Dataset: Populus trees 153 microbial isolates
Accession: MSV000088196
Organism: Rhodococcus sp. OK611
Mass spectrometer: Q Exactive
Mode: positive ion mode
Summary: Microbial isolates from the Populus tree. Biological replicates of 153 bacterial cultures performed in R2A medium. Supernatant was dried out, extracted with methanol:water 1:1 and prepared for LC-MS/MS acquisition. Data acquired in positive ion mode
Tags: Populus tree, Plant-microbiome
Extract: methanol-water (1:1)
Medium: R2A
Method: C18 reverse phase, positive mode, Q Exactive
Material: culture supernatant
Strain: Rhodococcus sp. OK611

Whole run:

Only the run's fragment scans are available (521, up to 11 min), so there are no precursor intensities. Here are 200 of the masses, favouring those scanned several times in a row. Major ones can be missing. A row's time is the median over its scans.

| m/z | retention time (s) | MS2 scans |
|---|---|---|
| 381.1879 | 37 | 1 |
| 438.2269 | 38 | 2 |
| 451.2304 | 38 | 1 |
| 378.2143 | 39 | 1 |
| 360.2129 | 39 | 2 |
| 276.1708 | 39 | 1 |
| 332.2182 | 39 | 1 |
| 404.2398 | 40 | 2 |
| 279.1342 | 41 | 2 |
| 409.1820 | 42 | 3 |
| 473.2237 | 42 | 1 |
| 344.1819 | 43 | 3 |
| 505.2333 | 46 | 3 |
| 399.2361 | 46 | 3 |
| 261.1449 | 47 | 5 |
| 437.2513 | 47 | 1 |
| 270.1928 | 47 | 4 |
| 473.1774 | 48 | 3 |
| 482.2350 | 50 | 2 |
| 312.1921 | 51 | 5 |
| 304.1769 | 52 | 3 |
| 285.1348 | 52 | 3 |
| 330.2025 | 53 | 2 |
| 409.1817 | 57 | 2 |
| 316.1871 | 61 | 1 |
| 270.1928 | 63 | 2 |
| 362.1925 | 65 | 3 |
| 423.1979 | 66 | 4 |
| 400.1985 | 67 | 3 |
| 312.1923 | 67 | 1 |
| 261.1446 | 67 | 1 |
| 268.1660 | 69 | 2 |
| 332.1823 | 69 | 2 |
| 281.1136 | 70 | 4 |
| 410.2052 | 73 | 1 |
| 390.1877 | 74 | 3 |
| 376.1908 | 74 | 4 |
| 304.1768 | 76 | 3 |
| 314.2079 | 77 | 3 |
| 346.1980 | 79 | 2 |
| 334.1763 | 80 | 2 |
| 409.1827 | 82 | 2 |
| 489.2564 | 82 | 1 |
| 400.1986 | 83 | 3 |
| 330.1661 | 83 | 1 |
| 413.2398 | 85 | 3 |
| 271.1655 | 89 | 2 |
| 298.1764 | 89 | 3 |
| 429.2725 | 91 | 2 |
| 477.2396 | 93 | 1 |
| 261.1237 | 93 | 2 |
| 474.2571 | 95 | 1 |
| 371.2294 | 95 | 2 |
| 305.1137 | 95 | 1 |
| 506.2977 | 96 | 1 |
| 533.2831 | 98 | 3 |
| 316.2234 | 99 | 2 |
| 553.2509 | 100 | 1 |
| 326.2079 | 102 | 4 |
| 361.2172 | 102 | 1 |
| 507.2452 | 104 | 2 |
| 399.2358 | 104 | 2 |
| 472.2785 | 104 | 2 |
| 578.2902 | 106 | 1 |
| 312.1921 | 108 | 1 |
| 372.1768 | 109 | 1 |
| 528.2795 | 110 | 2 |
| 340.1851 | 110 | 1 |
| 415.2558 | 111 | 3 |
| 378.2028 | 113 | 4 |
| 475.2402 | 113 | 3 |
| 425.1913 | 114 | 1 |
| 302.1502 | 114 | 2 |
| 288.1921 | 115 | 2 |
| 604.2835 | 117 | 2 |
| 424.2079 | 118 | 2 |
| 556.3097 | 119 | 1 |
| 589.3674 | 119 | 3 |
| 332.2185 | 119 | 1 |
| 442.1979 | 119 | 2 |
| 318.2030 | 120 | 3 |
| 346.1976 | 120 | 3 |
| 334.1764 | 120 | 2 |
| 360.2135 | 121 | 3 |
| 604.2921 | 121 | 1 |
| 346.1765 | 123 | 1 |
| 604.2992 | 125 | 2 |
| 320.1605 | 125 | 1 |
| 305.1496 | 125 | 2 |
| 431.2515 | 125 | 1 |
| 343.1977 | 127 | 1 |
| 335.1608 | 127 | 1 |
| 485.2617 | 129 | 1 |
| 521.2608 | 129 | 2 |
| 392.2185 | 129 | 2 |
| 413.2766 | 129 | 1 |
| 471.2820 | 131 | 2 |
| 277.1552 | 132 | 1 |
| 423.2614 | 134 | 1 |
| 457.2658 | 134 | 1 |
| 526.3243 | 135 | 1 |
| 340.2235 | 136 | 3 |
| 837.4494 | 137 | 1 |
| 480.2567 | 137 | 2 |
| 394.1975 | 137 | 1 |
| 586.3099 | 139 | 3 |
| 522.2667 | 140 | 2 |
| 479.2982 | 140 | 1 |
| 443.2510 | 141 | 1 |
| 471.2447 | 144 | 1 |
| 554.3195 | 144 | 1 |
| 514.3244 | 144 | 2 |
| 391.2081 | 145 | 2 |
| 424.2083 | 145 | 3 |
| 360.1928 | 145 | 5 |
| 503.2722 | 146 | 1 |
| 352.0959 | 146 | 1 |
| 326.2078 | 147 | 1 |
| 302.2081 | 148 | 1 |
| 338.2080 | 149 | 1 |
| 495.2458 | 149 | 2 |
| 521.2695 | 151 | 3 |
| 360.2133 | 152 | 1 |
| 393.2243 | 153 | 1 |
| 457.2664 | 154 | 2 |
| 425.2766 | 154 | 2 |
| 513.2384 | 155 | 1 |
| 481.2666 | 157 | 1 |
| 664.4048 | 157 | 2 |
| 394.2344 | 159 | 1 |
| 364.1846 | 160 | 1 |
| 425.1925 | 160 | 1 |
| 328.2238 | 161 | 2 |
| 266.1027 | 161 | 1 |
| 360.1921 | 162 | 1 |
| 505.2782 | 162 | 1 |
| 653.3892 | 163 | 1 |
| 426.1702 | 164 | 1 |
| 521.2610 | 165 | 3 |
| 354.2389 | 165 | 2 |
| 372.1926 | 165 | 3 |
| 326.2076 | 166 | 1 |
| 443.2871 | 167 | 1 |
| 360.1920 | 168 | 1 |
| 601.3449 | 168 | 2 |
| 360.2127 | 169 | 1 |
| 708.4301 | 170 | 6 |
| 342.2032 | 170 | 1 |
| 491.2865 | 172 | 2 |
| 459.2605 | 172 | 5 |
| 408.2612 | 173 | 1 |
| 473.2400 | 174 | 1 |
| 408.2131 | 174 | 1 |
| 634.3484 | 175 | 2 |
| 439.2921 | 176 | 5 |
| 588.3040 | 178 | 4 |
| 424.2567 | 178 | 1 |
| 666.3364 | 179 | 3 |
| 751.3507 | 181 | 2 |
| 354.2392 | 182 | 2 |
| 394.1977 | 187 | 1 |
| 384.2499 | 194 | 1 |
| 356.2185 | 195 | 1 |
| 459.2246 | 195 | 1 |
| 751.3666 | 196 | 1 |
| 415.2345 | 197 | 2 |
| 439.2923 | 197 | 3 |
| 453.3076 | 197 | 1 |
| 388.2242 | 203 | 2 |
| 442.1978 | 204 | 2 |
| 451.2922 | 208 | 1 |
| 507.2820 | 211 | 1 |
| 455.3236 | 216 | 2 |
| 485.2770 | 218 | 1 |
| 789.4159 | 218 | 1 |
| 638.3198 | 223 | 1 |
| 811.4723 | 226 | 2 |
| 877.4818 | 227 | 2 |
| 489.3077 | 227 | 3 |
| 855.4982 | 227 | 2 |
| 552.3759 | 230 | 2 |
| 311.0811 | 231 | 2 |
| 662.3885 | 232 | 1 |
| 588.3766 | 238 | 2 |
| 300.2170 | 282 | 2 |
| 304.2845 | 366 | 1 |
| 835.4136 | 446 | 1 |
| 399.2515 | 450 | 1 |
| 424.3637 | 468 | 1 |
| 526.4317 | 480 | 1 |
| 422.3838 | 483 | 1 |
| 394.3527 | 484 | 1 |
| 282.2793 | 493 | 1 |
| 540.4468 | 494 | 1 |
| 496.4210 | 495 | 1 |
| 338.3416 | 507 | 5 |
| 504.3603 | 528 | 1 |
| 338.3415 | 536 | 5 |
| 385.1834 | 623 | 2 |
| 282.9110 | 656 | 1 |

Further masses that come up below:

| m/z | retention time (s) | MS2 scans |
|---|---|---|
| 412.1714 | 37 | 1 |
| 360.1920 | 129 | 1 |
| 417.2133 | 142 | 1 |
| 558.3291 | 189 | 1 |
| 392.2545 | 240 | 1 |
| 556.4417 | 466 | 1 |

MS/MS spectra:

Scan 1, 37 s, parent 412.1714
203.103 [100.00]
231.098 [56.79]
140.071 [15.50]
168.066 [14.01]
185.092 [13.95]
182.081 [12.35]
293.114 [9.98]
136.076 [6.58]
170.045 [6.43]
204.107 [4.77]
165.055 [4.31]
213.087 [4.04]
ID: Tentatively Thr-Glu-Tyr, CC(O)C(N)C(=O)NC(CCC(=O)O)C(=O)NC(Cc1ccc(O)cc1)C(=O)O or a related isomer (C18H25N3O8, [M+H]+).
Possible structures for C18H25N3O8 [M+H]+ (probability):
- Thr-Glu-Tyr, CC(O)C(N)C(=O)NC(CCC(=O)O)C(=O)NC(Cc1ccc(O)cc1)C(=O)O 25%
- something else 75%
Assigned peaks:
- 293.114 C14H17N2O5+
- 231.098 C9H15N2O5+
- 213.087 C9H13N2O4+
- 203.103 C8H15N2O4+
- 185.092 C8H13N2O3+
- 182.081 C9H12NO3+
- 170.045 C7H8NO4+
- 168.066 C8H10NO3+
- 165.055 C9H9O3+
- 140.071 C7H10NO2+
- 136.076 C8H10NO+

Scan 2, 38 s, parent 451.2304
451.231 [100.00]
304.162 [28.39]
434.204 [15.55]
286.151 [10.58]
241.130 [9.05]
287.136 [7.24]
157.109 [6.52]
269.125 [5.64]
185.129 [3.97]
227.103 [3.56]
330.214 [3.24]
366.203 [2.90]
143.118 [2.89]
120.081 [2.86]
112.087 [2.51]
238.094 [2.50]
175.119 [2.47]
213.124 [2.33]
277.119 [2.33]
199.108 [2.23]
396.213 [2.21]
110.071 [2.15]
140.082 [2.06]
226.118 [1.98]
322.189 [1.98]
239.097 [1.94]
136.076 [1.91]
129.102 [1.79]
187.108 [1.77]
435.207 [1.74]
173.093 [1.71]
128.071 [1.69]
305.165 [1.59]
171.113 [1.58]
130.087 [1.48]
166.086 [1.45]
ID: Tentatively Arg-Glu-Phe, NC(N)=NCCCC(N)C(=O)NC(CCC(=O)O)C(=O)NC(Cc1ccccc1)C(=O)O or a related isomer (C20H30N6O6, [M+H]+).
Possible structures for C20H30N6O6 [M+H]+ (probability):
- Arg-Glu-Phe, NC(N)=NCCCC(N)C(=O)NC(CCC(=O)O)C(=O)NC(Cc1ccccc1)C(=O)O 22%
- something else 78%
Assigned peaks:
- 451.231 precursor
- 434.204 C20H28N5O6+
- 396.213 C19H30N3O6+
- 366.203 C18H28N3O5+
- 330.214 C14H28N5O4+
- 304.162 C11H22N5O5+
- 287.136 C11H19N4O5+
- 286.151 C11H20N5O4+
- 277.119 C14H17N2O4+
- 269.125 C11H17N4O4+
- 241.130 C10H17N4O3+
- 238.094 C9H12N5O3+
- 226.118 C10H16N3O3+
- 213.124 C10H17N2O3+
- 199.108 C9H15N2O3+
- 187.108 C8H15N2O3+
- 185.129 C9H17N2O2+
- 175.119 C6H15N4O2+
- 173.093 C7H13N2O3+
- 171.113 C8H15N2O2+
- 166.086 C9H12NO2+
- 157.109 C6H13N4O+
- 143.118 C7H15N2O+
- 140.082 C6H10N3O+
- 136.076 C8H10NO+
- 130.087 C6H12NO2+
- 129.102 C6H13N2O+
- 128.071 C6H10NO2+
- 112.087 C5H10N3+
- 110.071 C5H8N3+

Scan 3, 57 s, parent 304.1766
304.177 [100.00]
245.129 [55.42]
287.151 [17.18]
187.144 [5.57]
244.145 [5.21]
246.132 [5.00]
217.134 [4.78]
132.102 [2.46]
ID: Tentatively N=C(N)NCCCC1NC(=O)C(Cc2ccccc2)NC1=O or a related isomer (C15H21N5O2, [M+H]+). Class: Carboxylic acids and derivatives.
Assigned peaks:
- 304.177 precursor
- 287.151 C15H19N4O2+
- 245.129 C14H17N2O2+
- 244.145 C14H18N3O+
- 217.134 C13H17N2O+
- 187.144 C9H19N2O2+
- 132.102 C6H14NO2+

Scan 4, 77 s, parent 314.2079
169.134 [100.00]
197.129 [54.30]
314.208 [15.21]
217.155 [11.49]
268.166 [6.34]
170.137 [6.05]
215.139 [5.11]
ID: [M+H]+ of C15H27N3O4; probably Pro-Val-Val, CC(C)C(NC(=O)C(NC(=O)C1CCCN1)C(C)C)C(=O)O or a near isomer. Class: Polypeptides.
Assigned peaks:
- 314.208 precursor
- 268.166 C13H22N3O3+
- 217.155 C10H21N2O3+
- 215.139 C10H19N2O3+
- 169.134 C9H17N2O+

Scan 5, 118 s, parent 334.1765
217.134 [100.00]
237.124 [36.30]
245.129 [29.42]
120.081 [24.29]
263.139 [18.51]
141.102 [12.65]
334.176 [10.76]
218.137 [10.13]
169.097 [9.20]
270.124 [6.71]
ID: Tentatively Pro-Phe-Ala, CC(NC(=O)C(Cc1ccccc1)NC(=O)C1CCCN1)C(=O)O or a related isomer (C17H23N3O4, [M+H]+).
Possible structures for C17H23N3O4 [M+H]+ (probability):
- Pro-Phe-Ala, CC(NC(=O)C(Cc1ccccc1)NC(=O)C1CCCN1)C(=O)O 38%
- something else 62%
Assigned peaks:
- 334.176 precursor
- 270.124 C15H16N3O2+
- 263.139 C14H19N2O3+
- 245.129 C14H17N2O2+
- 237.124 C12H17N2O3+
- 217.134 C13H17N2O+
- 169.097 C8H13N2O2+
- 141.102 C7H13N2O+

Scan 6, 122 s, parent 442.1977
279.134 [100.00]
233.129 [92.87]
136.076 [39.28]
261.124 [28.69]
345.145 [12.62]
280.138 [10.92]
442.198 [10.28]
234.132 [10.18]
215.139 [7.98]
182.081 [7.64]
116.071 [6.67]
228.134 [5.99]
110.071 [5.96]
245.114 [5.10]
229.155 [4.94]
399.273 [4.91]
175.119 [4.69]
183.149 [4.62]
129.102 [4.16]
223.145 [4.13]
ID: Tentatively Pro-Tyr-Tyr, O=C(O)C(Cc1ccc(O)cc1)NC(=O)C(Cc1ccc(O)cc1)NC(=O)C1CCCN1 or a related isomer (C23H27N3O6, [M+H]+).
Possible structures for C23H27N3O6 [M+H]+ (probability):
- Pro-Tyr-Tyr, O=C(O)C(Cc1ccc(O)cc1)NC(=O)C(Cc1ccc(O)cc1)NC(=O)C1CCCN1 38%
- something else 62%
Assigned peaks:
- 442.198 precursor
- 345.145 C18H21N2O5+
- 279.134 C14H19N2O4+
- 261.124 C14H17N2O3+
- 245.114 C10H17N2O5+
- 233.129 C13H17N2O2+
- 229.155 C11H21N2O3+
- 228.134 C10H18N3O3+
- 223.145 C12H19N2O2+
- 215.139 C10H19N2O3+
- 183.149 C10H19N2O+
- 182.081 C9H12NO3+
- 136.076 C8H10NO+
- 129.102 C6H13N2O+
- 116.071 C5H10NO2+
- 110.071 C5H8N3+

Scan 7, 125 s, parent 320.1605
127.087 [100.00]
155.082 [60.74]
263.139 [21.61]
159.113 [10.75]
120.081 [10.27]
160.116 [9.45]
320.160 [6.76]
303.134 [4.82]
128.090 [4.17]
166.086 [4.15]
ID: [M+H]+ of C16H21N3O4; probably Gly-Pro-Phe, NCC(=O)N1CCCC1C(=O)NC(Cc1ccccc1)C(=O)O or a near isomer. Class: Polypeptides.
Assigned peaks:
- 320.160 precursor
- 303.134 C16H19N2O4+
- 263.139 C14H19N2O3+
- 166.086 C9H12NO2+
- 159.113 C7H15N2O2+
- 155.082 C7H11N2O2+
- 127.087 C6H11N2O+

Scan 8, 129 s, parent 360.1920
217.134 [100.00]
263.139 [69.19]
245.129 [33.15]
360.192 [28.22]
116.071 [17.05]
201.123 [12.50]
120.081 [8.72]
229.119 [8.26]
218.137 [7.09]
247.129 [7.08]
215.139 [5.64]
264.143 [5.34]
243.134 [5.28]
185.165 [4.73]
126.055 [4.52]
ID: Tentatively Pro-Pro-Phe, O=C(O)C(Cc1ccccc1)NC(=O)C1CCCN1C(=O)C1CCCN1 or a related isomer (C19H25N3O4, [M+H]+).
Assigned peaks:
- 360.192 precursor
- 263.139 C14H19N2O3+
- 245.129 C14H17N2O2+
- 243.134 C11H19N2O4+
- 229.119 C10H17N2O4+
- 217.134 C13H17N2O+
- 215.139 C10H19N2O3+
- 201.123 C9H17N2O3+
- 185.165 C10H21N2O+
- 126.055 C6H8NO2+
- 116.071 C5H10NO2+

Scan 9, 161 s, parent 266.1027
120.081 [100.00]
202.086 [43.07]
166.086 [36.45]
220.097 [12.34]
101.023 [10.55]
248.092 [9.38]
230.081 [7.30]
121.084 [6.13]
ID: [M+H]+ of C13H15NO5, probably N-succinyl-phenylalanine, O=C(O)CCC(=O)NC(Cc1ccccc1)C(=O)O. Class: Carboxylic acids and derivatives.
Possible structures for C13H15NO5 [M+H]+ (probability):
- N-succinyl-phenylalanine, O=C(O)CCC(=O)NC(Cc1ccccc1)C(=O)O 74%
- something else 26%
Assigned peaks:
- 248.092 C13H14NO4+
- 230.081 C13H12NO3+
- 220.097 C12H14NO3+
- 202.086 C12H12NO2+
- 166.086 C9H12NO2+ (piece *NC(Cc1ccccc1)C(=O)O)
- 101.023 C4H5O3+ (piece *C(=O)CCC(=O)O)

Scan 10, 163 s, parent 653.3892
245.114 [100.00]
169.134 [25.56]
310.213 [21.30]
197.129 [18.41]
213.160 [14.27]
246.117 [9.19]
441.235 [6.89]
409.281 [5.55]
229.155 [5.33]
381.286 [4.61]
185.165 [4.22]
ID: Tentatively CC(C)CC(NC(=O)C(N)C(C)C)C(=O)N1CCCC1C(=O)NC(C(=O)N1CCCC1C(=O)NC(CCC(=O)O)C(=O)O)C(C)C or a related isomer (C31H52N6O9, [M+H]+).
Assigned peaks:
- 441.235 C20H33N4O7+
- 310.213 C16H28N3O3+
- 245.114 C10H17N2O5+
- 229.155 C11H21N2O3+
- 213.160 C11H21N2O2+
- 185.165 C10H21N2O+
- 169.134 C9H17N2O+

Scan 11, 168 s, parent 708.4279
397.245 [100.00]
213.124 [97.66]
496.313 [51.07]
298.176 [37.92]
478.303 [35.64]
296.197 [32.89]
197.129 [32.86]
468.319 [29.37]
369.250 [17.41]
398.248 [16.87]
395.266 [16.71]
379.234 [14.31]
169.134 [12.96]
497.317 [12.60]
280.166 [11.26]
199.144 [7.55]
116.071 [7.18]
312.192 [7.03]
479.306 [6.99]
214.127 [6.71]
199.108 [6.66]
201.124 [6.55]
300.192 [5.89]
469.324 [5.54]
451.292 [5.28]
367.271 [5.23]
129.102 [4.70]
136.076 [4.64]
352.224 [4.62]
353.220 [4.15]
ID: [M+H]+ of C34H57N7O9; probably CC(C)C(NC(=O)C(NC(=O)C1CCCN1C(=O)C(N)C(C)O)C(C)C)C(=O)NC(C(=O)N1CCCC1C(=O)N1CCCC1C(=O)O)C(C)C or a near isomer. Class: Polypeptides.
Assigned peaks:
- 496.313 C24H42N5O6+
- 395.266 C20H35N4O4+
- 367.271 C19H35N4O3+
- 300.192 C14H26N3O4+
- 298.176 C14H24N3O4+
- 296.197 C15H26N3O3+
- 280.166 C14H22N3O3+
- 213.124 C10H17N2O3+
- 201.124 C9H17N2O3+
- 199.144 C10H19N2O2+
- 199.108 C9H15N2O3+
- 169.134 C9H17N2O+
- 136.076 C8H10NO+
- 129.102 C6H13N2O+
- 116.071 C5H10NO2+

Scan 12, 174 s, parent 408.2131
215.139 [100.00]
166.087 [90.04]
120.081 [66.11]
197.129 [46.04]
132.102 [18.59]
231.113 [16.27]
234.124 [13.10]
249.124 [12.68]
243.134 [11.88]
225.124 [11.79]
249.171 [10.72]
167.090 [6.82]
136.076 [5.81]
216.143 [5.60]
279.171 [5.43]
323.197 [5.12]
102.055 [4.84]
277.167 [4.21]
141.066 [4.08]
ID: Tentatively Glu-Leu-Phe, CC(C)CC(NC(=O)C(N)CCC(=O)O)C(=O)NC(Cc1ccccc1)C(=O)O or a related isomer (C20H29N3O6, [M+H]+).
Possible structures for C20H29N3O6 [M+H]+ (probability):
- Glu-Leu-Phe, CC(C)CC(NC(=O)C(N)CCC(=O)O)C(=O)NC(Cc1ccccc1)C(=O)O 27%
- something else 73%
Assigned peaks:
- 323.197 C17H27N2O4+
- 279.171 C15H23N2O3+
- 249.124 C13H17N2O3+
- 243.134 C11H19N2O4+
- 234.124 C12H16N3O2+
- 231.113 C13H15N2O2+
- 225.124 C11H17N2O3+
- 215.139 C10H19N2O3+
- 166.087 C9H12NO2+
- 141.066 C6H9N2O2+
- 136.076 C8H10NO+
- 132.102 C6H14NO2+
- 102.055 C4H8NO2+

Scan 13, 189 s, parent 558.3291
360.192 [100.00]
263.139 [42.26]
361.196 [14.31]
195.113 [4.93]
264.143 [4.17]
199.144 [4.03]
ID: [M+H]+ of C29H43N5O6; probably CC(C)C(N)C(=O)NC(C(=O)N1CCCC1C(=O)N1CCCC1C(=O)NC(Cc1ccccc1)C(=O)O)C(C)C or a near isomer.
Assigned peaks:
- 360.192 C19H26N3O4+
- 263.139 C14H19N2O3+
- 199.144 C10H19N2O2+
- 195.113 C10H15N2O2+

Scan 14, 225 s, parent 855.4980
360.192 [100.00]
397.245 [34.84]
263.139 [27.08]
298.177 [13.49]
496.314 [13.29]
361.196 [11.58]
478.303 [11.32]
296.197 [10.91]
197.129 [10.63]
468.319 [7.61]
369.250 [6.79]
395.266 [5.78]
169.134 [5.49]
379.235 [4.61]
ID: Tentatively CC(C)C(NC(=O)C(NC(=O)C1CCCN1C(=O)C(N)C(C)O)C(C)C)C(=O)NC(C(=O)N1CCCC1C(=O)N1CCCC1C(=O)NC(Cc1ccccc1)C(=O)O)C(C)C or a related isomer (C43H66N8O10, [M+H]+).
Assigned peaks:
- 296.197 C15H26N3O3+
- 263.139 C14H19N2O3+
- 169.134 C9H17N2O+

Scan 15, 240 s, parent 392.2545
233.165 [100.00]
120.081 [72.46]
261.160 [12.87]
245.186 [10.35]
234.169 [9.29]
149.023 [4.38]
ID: Tentatively Phe-Leu-Leu, CC(C)CC(NC(=O)C(CC(C)C)NC(=O)C(N)Cc1ccccc1)C(=O)O or a related isomer (C21H33N3O4, [M+H]+). Class: Polypeptides.
Possible structures for C21H33N3O4 [M+H]+ (probability):
- Phe-Leu-Leu, CC(C)CC(NC(=O)C(CC(C)C)NC(=O)C(N)Cc1ccccc1)C(=O)O 34%
- Phe-Leu-Ile, CCC(C)C(NC(=O)C(CC(C)C)NC(=O)C(N)Cc1ccccc1)C(=O)O 14%
- Phe-Ile-Leu, CCC(C)C(NC(=O)C(N)Cc1ccccc1)C(=O)NC(CC(C)C)C(=O)O 8%
- Phe-Ile-Ile, CCC(C)C(NC(=O)C(NC(=O)C(N)Cc1ccccc1)C(C)CC)C(=O)O 5%
- something else 39%
Assigned peaks:
- 261.160 C15H21N2O2+
- 245.186 C12H25N2O3+
- 233.165 C14H21N2O+
- 149.023 C8H5O3+

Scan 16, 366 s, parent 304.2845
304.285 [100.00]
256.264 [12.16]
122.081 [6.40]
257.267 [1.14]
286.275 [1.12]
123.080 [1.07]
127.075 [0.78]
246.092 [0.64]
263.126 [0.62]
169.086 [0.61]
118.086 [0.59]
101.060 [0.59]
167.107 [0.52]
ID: Tentatively N,N-bis(2-hydroxyethyl)tridecan-1-amine oxide, CCCCCCCCCCCCC[N+]([O-])(CCO)CCO or a related isomer (C17H37NO3, [M+H]+).
Assigned peaks:
- 304.285 precursor
- 286.275 C17H36NO2+
- 256.264 C16H34NO+
- 127.075 C7H11O2+
- 123.080 C8H11O+
- 122.081 C4H12NO3+
- 118.086 C5H12NO2+
- 101.060 C5H9O2+

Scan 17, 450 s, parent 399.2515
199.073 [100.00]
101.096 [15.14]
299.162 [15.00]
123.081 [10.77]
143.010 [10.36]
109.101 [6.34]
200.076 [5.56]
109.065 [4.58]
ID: Best structure, with high confidence: Tri(butoxyethyl)phosphate, CCCCOCCOP(=O)(OCCOCCCC)OCCOCCCC (C18H39O7P, [M+H]+). Class: Organic phosphoric acids and derivatives.
Possible structures for C18H39O7P [M+H]+ (probability):
- Tri(butoxyethyl)phosphate, CCCCOCCOP(=O)(OCCOCCCC)OCCOCCCC 90%
- something else 10%
Assigned peaks:
- 299.162 C12H28O6P+ (piece *OP(=O)(OCCOCCCC)OCCOCCCC)
- 199.073 C6H16O5P+
- 143.010 C2H8O5P+
- 123.081 C8H11O+
- 109.101 C8H13+
- 109.065 C7H9O+
- 101.096 C6H13O+ (piece *CCOCCCC)

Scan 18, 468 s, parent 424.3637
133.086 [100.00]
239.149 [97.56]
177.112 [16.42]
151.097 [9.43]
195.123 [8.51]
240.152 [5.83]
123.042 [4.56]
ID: [M+NH4]+ of C22H46O6; probably Laureth-5, CCCCCCCCCCCCOCCOCCOCCOCCOCCO or a near isomer.
Possible structures for C22H46O6 [M+NH4]+ (probability):
- Laureth-5, CCCCCCCCCCCCOCCOCCOCCOCCOCCO 44%
- CCCCCCCCCCC(C)OCCOCCOCCOCCOCCO 17%
- CCCCCCCCCC(CC)OCCOCCOCCOCCOCCO 4%
- CCCCCCCC(CCCC)OCCOCCOCCOCCOCCO 3%
- something else 32%
Assigned peaks:
- 239.149 C10H23O6+
- 195.123 C8H19O5+
- 151.097 C6H15O4+

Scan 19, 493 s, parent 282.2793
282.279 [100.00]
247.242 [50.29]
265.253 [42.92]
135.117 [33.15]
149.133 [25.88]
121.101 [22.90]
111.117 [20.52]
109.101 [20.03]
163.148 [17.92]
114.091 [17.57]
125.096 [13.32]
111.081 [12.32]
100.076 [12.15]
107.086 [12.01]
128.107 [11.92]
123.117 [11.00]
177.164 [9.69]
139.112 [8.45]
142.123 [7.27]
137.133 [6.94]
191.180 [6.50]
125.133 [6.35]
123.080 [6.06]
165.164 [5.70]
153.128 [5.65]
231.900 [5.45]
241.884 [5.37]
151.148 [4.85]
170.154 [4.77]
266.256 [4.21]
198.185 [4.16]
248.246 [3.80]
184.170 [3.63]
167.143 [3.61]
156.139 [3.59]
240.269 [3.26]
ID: A weak lead: FA 18:1 amide, C18H35NO, [M+H]+.
Assigned peaks:
- 282.279 precursor
- 265.253 C18H33O+
- 247.242 C18H31+
- 240.269 C16H34N+
- 198.185 C12H24NO+
- 184.170 C11H22NO+
- 170.154 C10H20NO+
- 167.143 C11H19O+
- 165.164 C12H21+
- 156.139 C9H18NO+
- 153.128 C10H17O+
- 151.148 C11H19+
- 149.133 C11H17+
- 142.123 C8H16NO+
- 139.112 C9H15O+
- 137.133 C10H17+
- 135.117 C10H15+
- 128.107 C7H14NO+
- 125.133 C9H17+
- 125.096 C8H13O+
- 123.117 C9H15+
- 123.080 C8H11O+
- 121.101 C9H13+
- 114.091 C6H12NO+
- 111.117 C8H15+
- 111.081 C7H11O+
- 109.101 C8H13+
- 107.086 C8H11+
- 100.076 C5H10NO+

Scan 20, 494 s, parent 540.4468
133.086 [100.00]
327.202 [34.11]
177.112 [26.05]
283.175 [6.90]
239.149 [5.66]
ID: Tentatively CCCCCCCCCCCCCCOCCOCCOCCOCCOCCOCCOCCO or a related isomer (C28H58O8, [M+NH4]+). Class: Organooxygen compounds.
Assigned peaks:
- 327.202 C14H31O8+
- 283.175 C12H27O7+
- 239.149 C10H23O6+

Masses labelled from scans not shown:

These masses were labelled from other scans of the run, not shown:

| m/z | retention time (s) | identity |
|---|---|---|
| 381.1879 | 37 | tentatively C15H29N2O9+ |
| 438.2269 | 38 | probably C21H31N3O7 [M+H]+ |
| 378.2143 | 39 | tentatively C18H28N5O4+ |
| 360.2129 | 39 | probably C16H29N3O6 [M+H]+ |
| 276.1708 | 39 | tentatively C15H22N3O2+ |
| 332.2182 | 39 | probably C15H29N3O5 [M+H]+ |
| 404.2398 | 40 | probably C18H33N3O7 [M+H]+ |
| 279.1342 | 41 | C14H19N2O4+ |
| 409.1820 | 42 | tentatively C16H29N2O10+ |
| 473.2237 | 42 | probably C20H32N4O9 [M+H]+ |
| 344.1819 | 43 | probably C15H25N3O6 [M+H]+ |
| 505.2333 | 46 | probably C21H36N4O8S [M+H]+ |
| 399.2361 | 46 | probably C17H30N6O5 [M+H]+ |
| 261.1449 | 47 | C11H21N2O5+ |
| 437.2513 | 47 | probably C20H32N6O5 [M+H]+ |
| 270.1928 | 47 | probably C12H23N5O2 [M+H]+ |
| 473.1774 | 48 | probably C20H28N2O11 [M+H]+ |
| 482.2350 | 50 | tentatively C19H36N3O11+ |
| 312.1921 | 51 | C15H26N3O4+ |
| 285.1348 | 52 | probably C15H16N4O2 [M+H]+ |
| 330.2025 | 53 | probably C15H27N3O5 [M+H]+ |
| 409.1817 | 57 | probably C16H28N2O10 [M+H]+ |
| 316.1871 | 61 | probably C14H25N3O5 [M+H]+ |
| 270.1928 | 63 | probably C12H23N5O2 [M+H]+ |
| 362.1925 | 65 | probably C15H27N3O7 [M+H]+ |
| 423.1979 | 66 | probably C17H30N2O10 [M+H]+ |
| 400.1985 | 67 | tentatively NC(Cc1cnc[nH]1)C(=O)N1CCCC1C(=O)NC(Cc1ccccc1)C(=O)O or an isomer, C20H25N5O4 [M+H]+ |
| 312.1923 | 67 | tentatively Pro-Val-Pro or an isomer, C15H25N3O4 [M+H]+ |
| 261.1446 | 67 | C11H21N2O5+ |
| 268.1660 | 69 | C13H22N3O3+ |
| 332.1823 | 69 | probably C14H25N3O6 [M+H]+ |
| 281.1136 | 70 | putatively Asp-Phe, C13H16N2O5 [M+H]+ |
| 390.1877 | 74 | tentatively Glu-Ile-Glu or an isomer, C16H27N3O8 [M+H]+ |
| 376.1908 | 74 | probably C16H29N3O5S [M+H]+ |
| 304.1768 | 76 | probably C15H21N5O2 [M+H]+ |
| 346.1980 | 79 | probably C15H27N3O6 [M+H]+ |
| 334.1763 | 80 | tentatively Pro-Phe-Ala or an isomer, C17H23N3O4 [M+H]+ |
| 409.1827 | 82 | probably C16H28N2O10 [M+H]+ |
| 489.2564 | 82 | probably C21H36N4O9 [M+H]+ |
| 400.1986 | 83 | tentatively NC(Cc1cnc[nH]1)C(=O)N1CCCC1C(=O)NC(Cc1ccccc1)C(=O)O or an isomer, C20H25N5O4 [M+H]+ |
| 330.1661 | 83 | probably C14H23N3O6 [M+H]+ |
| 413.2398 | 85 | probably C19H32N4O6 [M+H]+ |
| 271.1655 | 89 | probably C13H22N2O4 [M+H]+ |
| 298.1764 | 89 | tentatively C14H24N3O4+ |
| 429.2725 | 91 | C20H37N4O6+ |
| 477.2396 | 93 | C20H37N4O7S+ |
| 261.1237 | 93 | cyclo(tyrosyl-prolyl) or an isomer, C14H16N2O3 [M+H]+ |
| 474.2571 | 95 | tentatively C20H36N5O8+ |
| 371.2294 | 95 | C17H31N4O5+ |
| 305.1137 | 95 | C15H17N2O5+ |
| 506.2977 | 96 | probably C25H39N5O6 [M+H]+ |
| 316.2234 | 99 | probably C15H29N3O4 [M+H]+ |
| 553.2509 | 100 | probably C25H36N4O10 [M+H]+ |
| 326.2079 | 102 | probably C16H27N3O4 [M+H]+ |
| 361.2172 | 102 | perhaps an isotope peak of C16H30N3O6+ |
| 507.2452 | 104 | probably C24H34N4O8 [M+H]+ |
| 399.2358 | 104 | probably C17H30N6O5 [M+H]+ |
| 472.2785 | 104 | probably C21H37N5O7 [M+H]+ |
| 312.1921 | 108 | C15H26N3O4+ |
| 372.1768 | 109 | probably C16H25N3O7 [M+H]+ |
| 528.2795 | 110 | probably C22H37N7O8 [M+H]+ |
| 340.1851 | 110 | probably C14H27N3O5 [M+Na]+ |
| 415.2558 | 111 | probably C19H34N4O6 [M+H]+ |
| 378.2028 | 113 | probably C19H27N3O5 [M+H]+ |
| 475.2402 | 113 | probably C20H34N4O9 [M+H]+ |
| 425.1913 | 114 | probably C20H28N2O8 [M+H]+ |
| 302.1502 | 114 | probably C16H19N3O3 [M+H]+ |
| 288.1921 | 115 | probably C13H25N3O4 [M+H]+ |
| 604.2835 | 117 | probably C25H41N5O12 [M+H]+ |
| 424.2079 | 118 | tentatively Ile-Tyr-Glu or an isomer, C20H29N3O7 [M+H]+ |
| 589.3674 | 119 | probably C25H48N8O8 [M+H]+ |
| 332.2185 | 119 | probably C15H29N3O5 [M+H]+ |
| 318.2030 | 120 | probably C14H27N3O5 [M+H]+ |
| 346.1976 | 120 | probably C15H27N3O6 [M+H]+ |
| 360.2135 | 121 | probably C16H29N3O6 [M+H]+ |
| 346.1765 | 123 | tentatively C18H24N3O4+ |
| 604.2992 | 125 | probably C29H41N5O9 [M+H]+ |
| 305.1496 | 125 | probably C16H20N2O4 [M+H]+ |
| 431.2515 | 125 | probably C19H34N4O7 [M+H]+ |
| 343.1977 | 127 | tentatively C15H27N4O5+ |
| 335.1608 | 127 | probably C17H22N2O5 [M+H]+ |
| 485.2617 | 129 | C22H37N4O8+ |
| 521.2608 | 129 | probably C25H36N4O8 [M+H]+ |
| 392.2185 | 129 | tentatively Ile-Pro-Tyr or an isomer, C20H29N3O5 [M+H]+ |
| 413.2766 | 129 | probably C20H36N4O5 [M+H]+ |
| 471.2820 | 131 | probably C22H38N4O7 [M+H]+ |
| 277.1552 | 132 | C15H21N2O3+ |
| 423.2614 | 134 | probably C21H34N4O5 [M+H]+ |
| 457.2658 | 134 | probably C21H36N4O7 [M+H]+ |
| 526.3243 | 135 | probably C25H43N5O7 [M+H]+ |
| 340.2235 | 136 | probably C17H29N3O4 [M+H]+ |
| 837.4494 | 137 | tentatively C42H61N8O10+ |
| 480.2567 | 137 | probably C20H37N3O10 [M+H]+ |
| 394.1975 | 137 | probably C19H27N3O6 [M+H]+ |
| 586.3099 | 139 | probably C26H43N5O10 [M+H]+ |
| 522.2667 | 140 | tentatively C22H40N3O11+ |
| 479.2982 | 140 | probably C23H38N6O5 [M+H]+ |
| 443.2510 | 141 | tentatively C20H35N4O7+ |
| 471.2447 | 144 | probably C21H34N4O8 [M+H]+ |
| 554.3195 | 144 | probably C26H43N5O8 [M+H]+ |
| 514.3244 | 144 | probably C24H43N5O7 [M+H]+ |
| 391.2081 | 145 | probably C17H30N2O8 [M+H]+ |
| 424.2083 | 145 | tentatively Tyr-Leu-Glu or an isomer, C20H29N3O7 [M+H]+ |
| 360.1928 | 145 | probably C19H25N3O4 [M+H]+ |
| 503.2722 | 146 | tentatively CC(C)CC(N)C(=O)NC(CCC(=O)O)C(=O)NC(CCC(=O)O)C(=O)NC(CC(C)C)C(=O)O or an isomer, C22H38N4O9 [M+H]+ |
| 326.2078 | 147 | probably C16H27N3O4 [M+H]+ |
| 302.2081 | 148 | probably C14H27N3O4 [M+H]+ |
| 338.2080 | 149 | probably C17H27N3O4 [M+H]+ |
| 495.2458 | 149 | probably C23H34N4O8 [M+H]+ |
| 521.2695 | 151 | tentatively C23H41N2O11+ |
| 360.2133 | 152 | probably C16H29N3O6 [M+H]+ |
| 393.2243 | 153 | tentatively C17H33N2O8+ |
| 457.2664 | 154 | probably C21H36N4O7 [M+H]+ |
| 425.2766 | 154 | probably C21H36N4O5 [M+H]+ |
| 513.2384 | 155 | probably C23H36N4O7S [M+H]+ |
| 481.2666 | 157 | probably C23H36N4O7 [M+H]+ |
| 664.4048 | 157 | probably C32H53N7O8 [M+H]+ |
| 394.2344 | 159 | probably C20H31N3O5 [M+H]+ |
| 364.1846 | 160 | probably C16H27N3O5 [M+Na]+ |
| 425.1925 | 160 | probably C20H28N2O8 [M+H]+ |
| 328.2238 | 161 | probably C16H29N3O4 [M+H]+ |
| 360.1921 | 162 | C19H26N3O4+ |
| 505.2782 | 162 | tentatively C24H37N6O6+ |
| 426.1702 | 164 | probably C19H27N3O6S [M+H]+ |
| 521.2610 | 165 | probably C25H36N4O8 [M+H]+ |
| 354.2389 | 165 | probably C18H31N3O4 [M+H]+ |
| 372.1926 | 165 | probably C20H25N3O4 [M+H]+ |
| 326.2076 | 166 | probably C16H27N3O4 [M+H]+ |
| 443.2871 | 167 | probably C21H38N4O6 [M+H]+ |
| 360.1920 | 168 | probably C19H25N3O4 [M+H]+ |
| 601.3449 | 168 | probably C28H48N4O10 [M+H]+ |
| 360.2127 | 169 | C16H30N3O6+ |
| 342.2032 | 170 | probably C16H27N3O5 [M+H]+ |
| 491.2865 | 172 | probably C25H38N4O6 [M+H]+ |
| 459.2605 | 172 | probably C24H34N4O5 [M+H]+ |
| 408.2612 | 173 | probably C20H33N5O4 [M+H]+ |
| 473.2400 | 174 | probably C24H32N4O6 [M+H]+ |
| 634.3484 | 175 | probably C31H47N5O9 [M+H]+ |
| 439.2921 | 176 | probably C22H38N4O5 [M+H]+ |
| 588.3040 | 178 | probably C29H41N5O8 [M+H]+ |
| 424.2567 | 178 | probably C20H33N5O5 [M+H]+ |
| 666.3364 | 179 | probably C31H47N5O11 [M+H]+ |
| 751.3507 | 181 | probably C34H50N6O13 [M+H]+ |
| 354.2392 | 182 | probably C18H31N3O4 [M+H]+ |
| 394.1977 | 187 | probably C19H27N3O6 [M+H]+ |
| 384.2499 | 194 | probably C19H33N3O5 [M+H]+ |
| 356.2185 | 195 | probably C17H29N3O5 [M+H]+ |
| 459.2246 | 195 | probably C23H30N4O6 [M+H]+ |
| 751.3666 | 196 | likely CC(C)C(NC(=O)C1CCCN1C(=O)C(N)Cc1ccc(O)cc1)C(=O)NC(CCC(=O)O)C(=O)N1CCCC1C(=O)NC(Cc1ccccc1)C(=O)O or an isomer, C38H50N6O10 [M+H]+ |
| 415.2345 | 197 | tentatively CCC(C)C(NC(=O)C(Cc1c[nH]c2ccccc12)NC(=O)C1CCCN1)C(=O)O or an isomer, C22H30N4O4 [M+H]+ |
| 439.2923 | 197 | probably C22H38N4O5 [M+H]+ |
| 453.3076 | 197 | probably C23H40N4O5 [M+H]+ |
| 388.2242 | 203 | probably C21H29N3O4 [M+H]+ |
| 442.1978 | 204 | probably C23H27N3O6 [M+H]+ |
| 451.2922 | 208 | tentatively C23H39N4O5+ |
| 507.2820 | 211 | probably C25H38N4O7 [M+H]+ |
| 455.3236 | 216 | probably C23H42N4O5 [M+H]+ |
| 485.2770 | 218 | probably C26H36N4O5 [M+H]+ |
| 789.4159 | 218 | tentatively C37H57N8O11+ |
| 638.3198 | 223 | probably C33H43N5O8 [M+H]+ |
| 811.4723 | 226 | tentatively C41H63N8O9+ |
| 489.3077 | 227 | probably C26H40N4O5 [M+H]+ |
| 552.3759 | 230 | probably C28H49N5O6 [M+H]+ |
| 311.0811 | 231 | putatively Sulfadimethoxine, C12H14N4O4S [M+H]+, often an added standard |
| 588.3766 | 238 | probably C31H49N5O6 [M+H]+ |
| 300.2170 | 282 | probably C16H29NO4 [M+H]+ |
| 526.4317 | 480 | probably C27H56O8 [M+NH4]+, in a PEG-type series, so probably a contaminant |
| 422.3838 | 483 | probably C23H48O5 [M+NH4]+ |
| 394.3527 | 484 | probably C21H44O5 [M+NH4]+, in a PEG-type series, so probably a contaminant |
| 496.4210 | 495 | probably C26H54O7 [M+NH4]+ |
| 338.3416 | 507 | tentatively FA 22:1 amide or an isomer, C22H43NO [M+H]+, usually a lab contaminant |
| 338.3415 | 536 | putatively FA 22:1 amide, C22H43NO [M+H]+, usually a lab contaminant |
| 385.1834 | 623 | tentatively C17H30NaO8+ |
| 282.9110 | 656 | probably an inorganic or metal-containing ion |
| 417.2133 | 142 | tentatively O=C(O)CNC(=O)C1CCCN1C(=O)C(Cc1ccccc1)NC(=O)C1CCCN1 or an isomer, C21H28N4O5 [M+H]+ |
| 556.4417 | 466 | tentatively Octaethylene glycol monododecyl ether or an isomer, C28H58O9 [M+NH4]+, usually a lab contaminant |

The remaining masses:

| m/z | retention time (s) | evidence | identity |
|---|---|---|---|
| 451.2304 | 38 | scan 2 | tentatively Arg-Glu-Phe or an isomer, C20H30N6O6 [M+H]+ |
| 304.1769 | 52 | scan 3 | tentatively N=C(N)NCCCC1NC(=O)C(Cc2ccccc2)NC1=O or an isomer, C15H21N5O2 [M+H]+ |
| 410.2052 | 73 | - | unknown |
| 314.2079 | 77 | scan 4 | likely Pro-Val-Val or an isomer, C15H27N3O4 [M+H]+ |
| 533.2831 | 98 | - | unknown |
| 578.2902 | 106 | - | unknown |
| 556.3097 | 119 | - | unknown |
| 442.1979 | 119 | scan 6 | tentatively Pro-Tyr-Tyr or an isomer, C23H27N3O6 [M+H]+ |
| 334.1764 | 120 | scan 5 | tentatively Pro-Phe-Ala or an isomer, C17H23N3O4 [M+H]+ |
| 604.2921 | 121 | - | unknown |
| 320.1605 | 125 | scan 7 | likely Gly-Pro-Phe or an isomer, C16H21N3O4 [M+H]+ |
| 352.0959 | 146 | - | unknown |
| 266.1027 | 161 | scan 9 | likely N-succinyl-phenylalanine, C13H15NO5 [M+H]+ |
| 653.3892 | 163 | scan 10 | tentatively CC(C)CC(NC(=O)C(N)C(C)C)C(=O)N1CCCC1C(=O)NC(C(=O)N1CCCC1C(=O)NC(CCC(=O)O)C(=O)O)C(C)C or an isomer, C31H52N6O9 [M+H]+ |
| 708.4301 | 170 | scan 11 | likely CC(C)C(NC(=O)C(NC(=O)C1CCCN1C(=O)C(N)C(C)O)C(C)C)C(=O)NC(C(=O)N1CCCC1C(=O)N1CCCC1C(=O)O)C(C)C or an isomer, C34H57N7O9 [M+H]+ |
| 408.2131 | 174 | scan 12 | tentatively Glu-Leu-Phe or an isomer, C20H29N3O6 [M+H]+ |
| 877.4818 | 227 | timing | probably [M+Na]+ of the molecule that gives 855.4982 (C43H66N8O10) |
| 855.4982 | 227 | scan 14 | tentatively CC(C)C(NC(=O)C(NC(=O)C1CCCN1C(=O)C(N)C(C)O)C(C)C)C(=O)NC(C(=O)N1CCCC1C(=O)N1CCCC1C(=O)NC(Cc1ccccc1)C(=O)O)C(C)C or an isomer, C43H66N8O10 [M+H]+ |
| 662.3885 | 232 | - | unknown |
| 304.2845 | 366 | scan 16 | tentatively N,N-bis(2-hydroxyethyl)tridecan-1-amine oxide or an isomer, C17H37NO3 [M+H]+, usually a lab contaminant |
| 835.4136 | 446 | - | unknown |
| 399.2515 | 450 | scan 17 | Tri(butoxyethyl)phosphate, C18H39O7P [M+H]+, usually a lab contaminant |
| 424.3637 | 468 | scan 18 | likely Laureth-5 or an isomer, C22H46O6 [M+NH4]+, usually a lab contaminant |
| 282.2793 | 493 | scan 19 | tentatively FA 18:1 amide, C18H35NO [M+H]+, usually a lab contaminant |
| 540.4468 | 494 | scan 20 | tentatively CCCCCCCCCCCCCCOCCOCCOCCOCCOCCOCCOCCO or an isomer, C28H58O8 [M+NH4]+, usually a lab contaminant |
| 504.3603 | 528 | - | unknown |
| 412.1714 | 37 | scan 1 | tentatively Thr-Glu-Tyr or an isomer, C18H25N3O8 [M+H]+ |
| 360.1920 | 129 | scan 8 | tentatively Pro-Pro-Phe or an isomer, C19H25N3O4 [M+H]+ |
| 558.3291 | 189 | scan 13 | likely CC(C)C(N)C(=O)NC(C(=O)N1CCCC1C(=O)N1CCCC1C(=O)NC(Cc1ccccc1)C(=O)O)C(C)C or an isomer, C29H43N5O6 [M+H]+ |
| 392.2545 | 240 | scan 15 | tentatively Phe-Leu-Leu or an isomer, C21H33N3O4 [M+H]+ |

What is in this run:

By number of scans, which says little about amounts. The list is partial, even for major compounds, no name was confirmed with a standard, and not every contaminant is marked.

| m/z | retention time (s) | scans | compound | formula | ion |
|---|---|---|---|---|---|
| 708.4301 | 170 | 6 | likely CC(C)C(NC(=O)C(NC(=O)C1CCCN1C(=O)C(N)C(C)O)C(C)C)C(=O)NC(C(=O)N1CCCC1C(=O)N1CCCC1C(=O)O)C(C)C or an isomer | C34H57N7O9 | [M+H]+ |
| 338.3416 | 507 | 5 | tentatively FA 22:1 amide or an isomer, usually a lab contaminant | C22H43NO | [M+H]+ |
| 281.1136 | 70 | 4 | putatively Asp-Phe | C13H16N2O5 | [M+H]+ |
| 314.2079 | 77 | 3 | likely Pro-Val-Val or an isomer | C15H27N3O4 | [M+H]+ |
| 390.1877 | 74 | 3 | tentatively Glu-Ile-Glu or an isomer | C16H27N3O8 | [M+H]+ |
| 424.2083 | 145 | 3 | tentatively Tyr-Leu-Glu or an isomer | C20H29N3O7 | [M+H]+ |
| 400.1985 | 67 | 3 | tentatively NC(Cc1cnc[nH]1)C(=O)N1CCCC1C(=O)NC(Cc1ccccc1)C(=O)O or an isomer | C20H25N5O4 | [M+H]+ |
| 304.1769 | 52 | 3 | tentatively N=C(N)NCCCC1NC(=O)C(Cc2ccccc2)NC1=O or an isomer | C15H21N5O2 | [M+H]+ |
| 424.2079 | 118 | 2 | tentatively Ile-Tyr-Glu or an isomer | C20H29N3O7 | [M+H]+ |
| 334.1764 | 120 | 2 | tentatively Pro-Phe-Ala or an isomer | C17H23N3O4 | [M+H]+ |
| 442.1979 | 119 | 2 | tentatively Pro-Tyr-Tyr or an isomer | C23H27N3O6 | [M+H]+ |
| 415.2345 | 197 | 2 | tentatively CCC(C)C(NC(=O)C(Cc1c[nH]c2ccccc12)NC(=O)C1CCCN1)C(=O)O or an isomer | C22H30N4O4 | [M+H]+ |
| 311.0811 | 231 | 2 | putatively Sulfadimethoxine, often an added standard | C12H14N4O4S | [M+H]+ |
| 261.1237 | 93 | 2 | cyclo(tyrosyl-prolyl) or an isomer | C14H16N2O3 | [M+H]+ |
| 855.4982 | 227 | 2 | tentatively CC(C)C(NC(=O)C(NC(=O)C1CCCN1C(=O)C(N)C(C)O)C(C)C)C(=O)NC(C(=O)N1CCCC1C(=O)N1CCCC1C(=O)NC(Cc1ccccc1)C(=O)O)C(C)C or an isomer | C43H66N8O10 | [M+H]+ |
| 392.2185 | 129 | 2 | tentatively Ile-Pro-Tyr or an isomer | C20H29N3O5 | [M+H]+ |
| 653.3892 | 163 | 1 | tentatively CC(C)CC(NC(=O)C(N)C(C)C)C(=O)N1CCCC1C(=O)NC(C(=O)N1CCCC1C(=O)NC(CCC(=O)O)C(=O)O)C(C)C or an isomer | C31H52N6O9 | [M+H]+ |
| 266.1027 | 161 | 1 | likely N-succinyl-phenylalanine | C13H15NO5 | [M+H]+ |
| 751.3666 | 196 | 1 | likely CC(C)C(NC(=O)C1CCCN1C(=O)C(N)Cc1ccc(O)cc1)C(=O)NC(CCC(=O)O)C(=O)N1CCCC1C(=O)NC(Cc1ccccc1)C(=O)O or an isomer | C38H50N6O10 | [M+H]+ |
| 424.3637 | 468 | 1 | likely Laureth-5 or an isomer, usually a lab contaminant | C22H46O6 | [M+NH4]+ |
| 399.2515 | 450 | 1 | Tri(butoxyethyl)phosphate, usually a lab contaminant | C18H39O7P | [M+H]+ |
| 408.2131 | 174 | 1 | tentatively Glu-Leu-Phe or an isomer | C20H29N3O6 | [M+H]+ |
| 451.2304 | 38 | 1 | tentatively Arg-Glu-Phe or an isomer | C20H30N6O6 | [M+H]+ |
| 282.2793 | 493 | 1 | tentatively FA 18:1 amide, usually a lab contaminant | C18H35NO | [M+H]+ |
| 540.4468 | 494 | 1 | tentatively CCCCCCCCCCCCCCOCCOCCOCCOCCOCCOCCOCCO or an isomer, usually a lab contaminant | C28H58O8 | [M+NH4]+ |
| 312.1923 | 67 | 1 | tentatively Pro-Val-Pro or an isomer | C15H25N3O4 | [M+H]+ |
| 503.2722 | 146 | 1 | tentatively CC(C)CC(N)C(=O)NC(CCC(=O)O)C(=O)NC(CCC(=O)O)C(=O)NC(CC(C)C)C(=O)O or an isomer | C22H38N4O9 | [M+H]+ |
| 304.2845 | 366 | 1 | tentatively N,N-bis(2-hydroxyethyl)tridecan-1-amine oxide or an isomer, usually a lab contaminant | C17H37NO3 | [M+H]+ |
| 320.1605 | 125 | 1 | likely Gly-Pro-Phe or an isomer | C16H21N3O4 | [M+H]+ |
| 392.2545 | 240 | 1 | tentatively Phe-Leu-Leu or an isomer | C21H33N3O4 | [M+H]+ |
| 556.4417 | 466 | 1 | tentatively Octaethylene glycol monododecyl ether or an isomer, usually a lab contaminant | C28H58O9 | [M+NH4]+ |
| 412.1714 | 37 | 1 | tentatively Thr-Glu-Tyr or an isomer | C18H25N3O8 | [M+H]+ |
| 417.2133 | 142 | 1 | tentatively O=C(O)CNC(=O)C1CCCN1C(=O)C(Cc1ccccc1)NC(=O)C1CCCN1 or an isomer | C21H28N4O5 | [M+H]+ |
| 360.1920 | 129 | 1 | tentatively Pro-Pro-Phe or an isomer | C19H25N3O4 | [M+H]+ |
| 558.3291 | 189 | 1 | likely CC(C)C(N)C(=O)NC(C(=O)N1CCCC1C(=O)N1CCCC1C(=O)NC(Cc1ccccc1)C(=O)O)C(C)C or an isomer | C29H43N5O6 | [M+H]+ |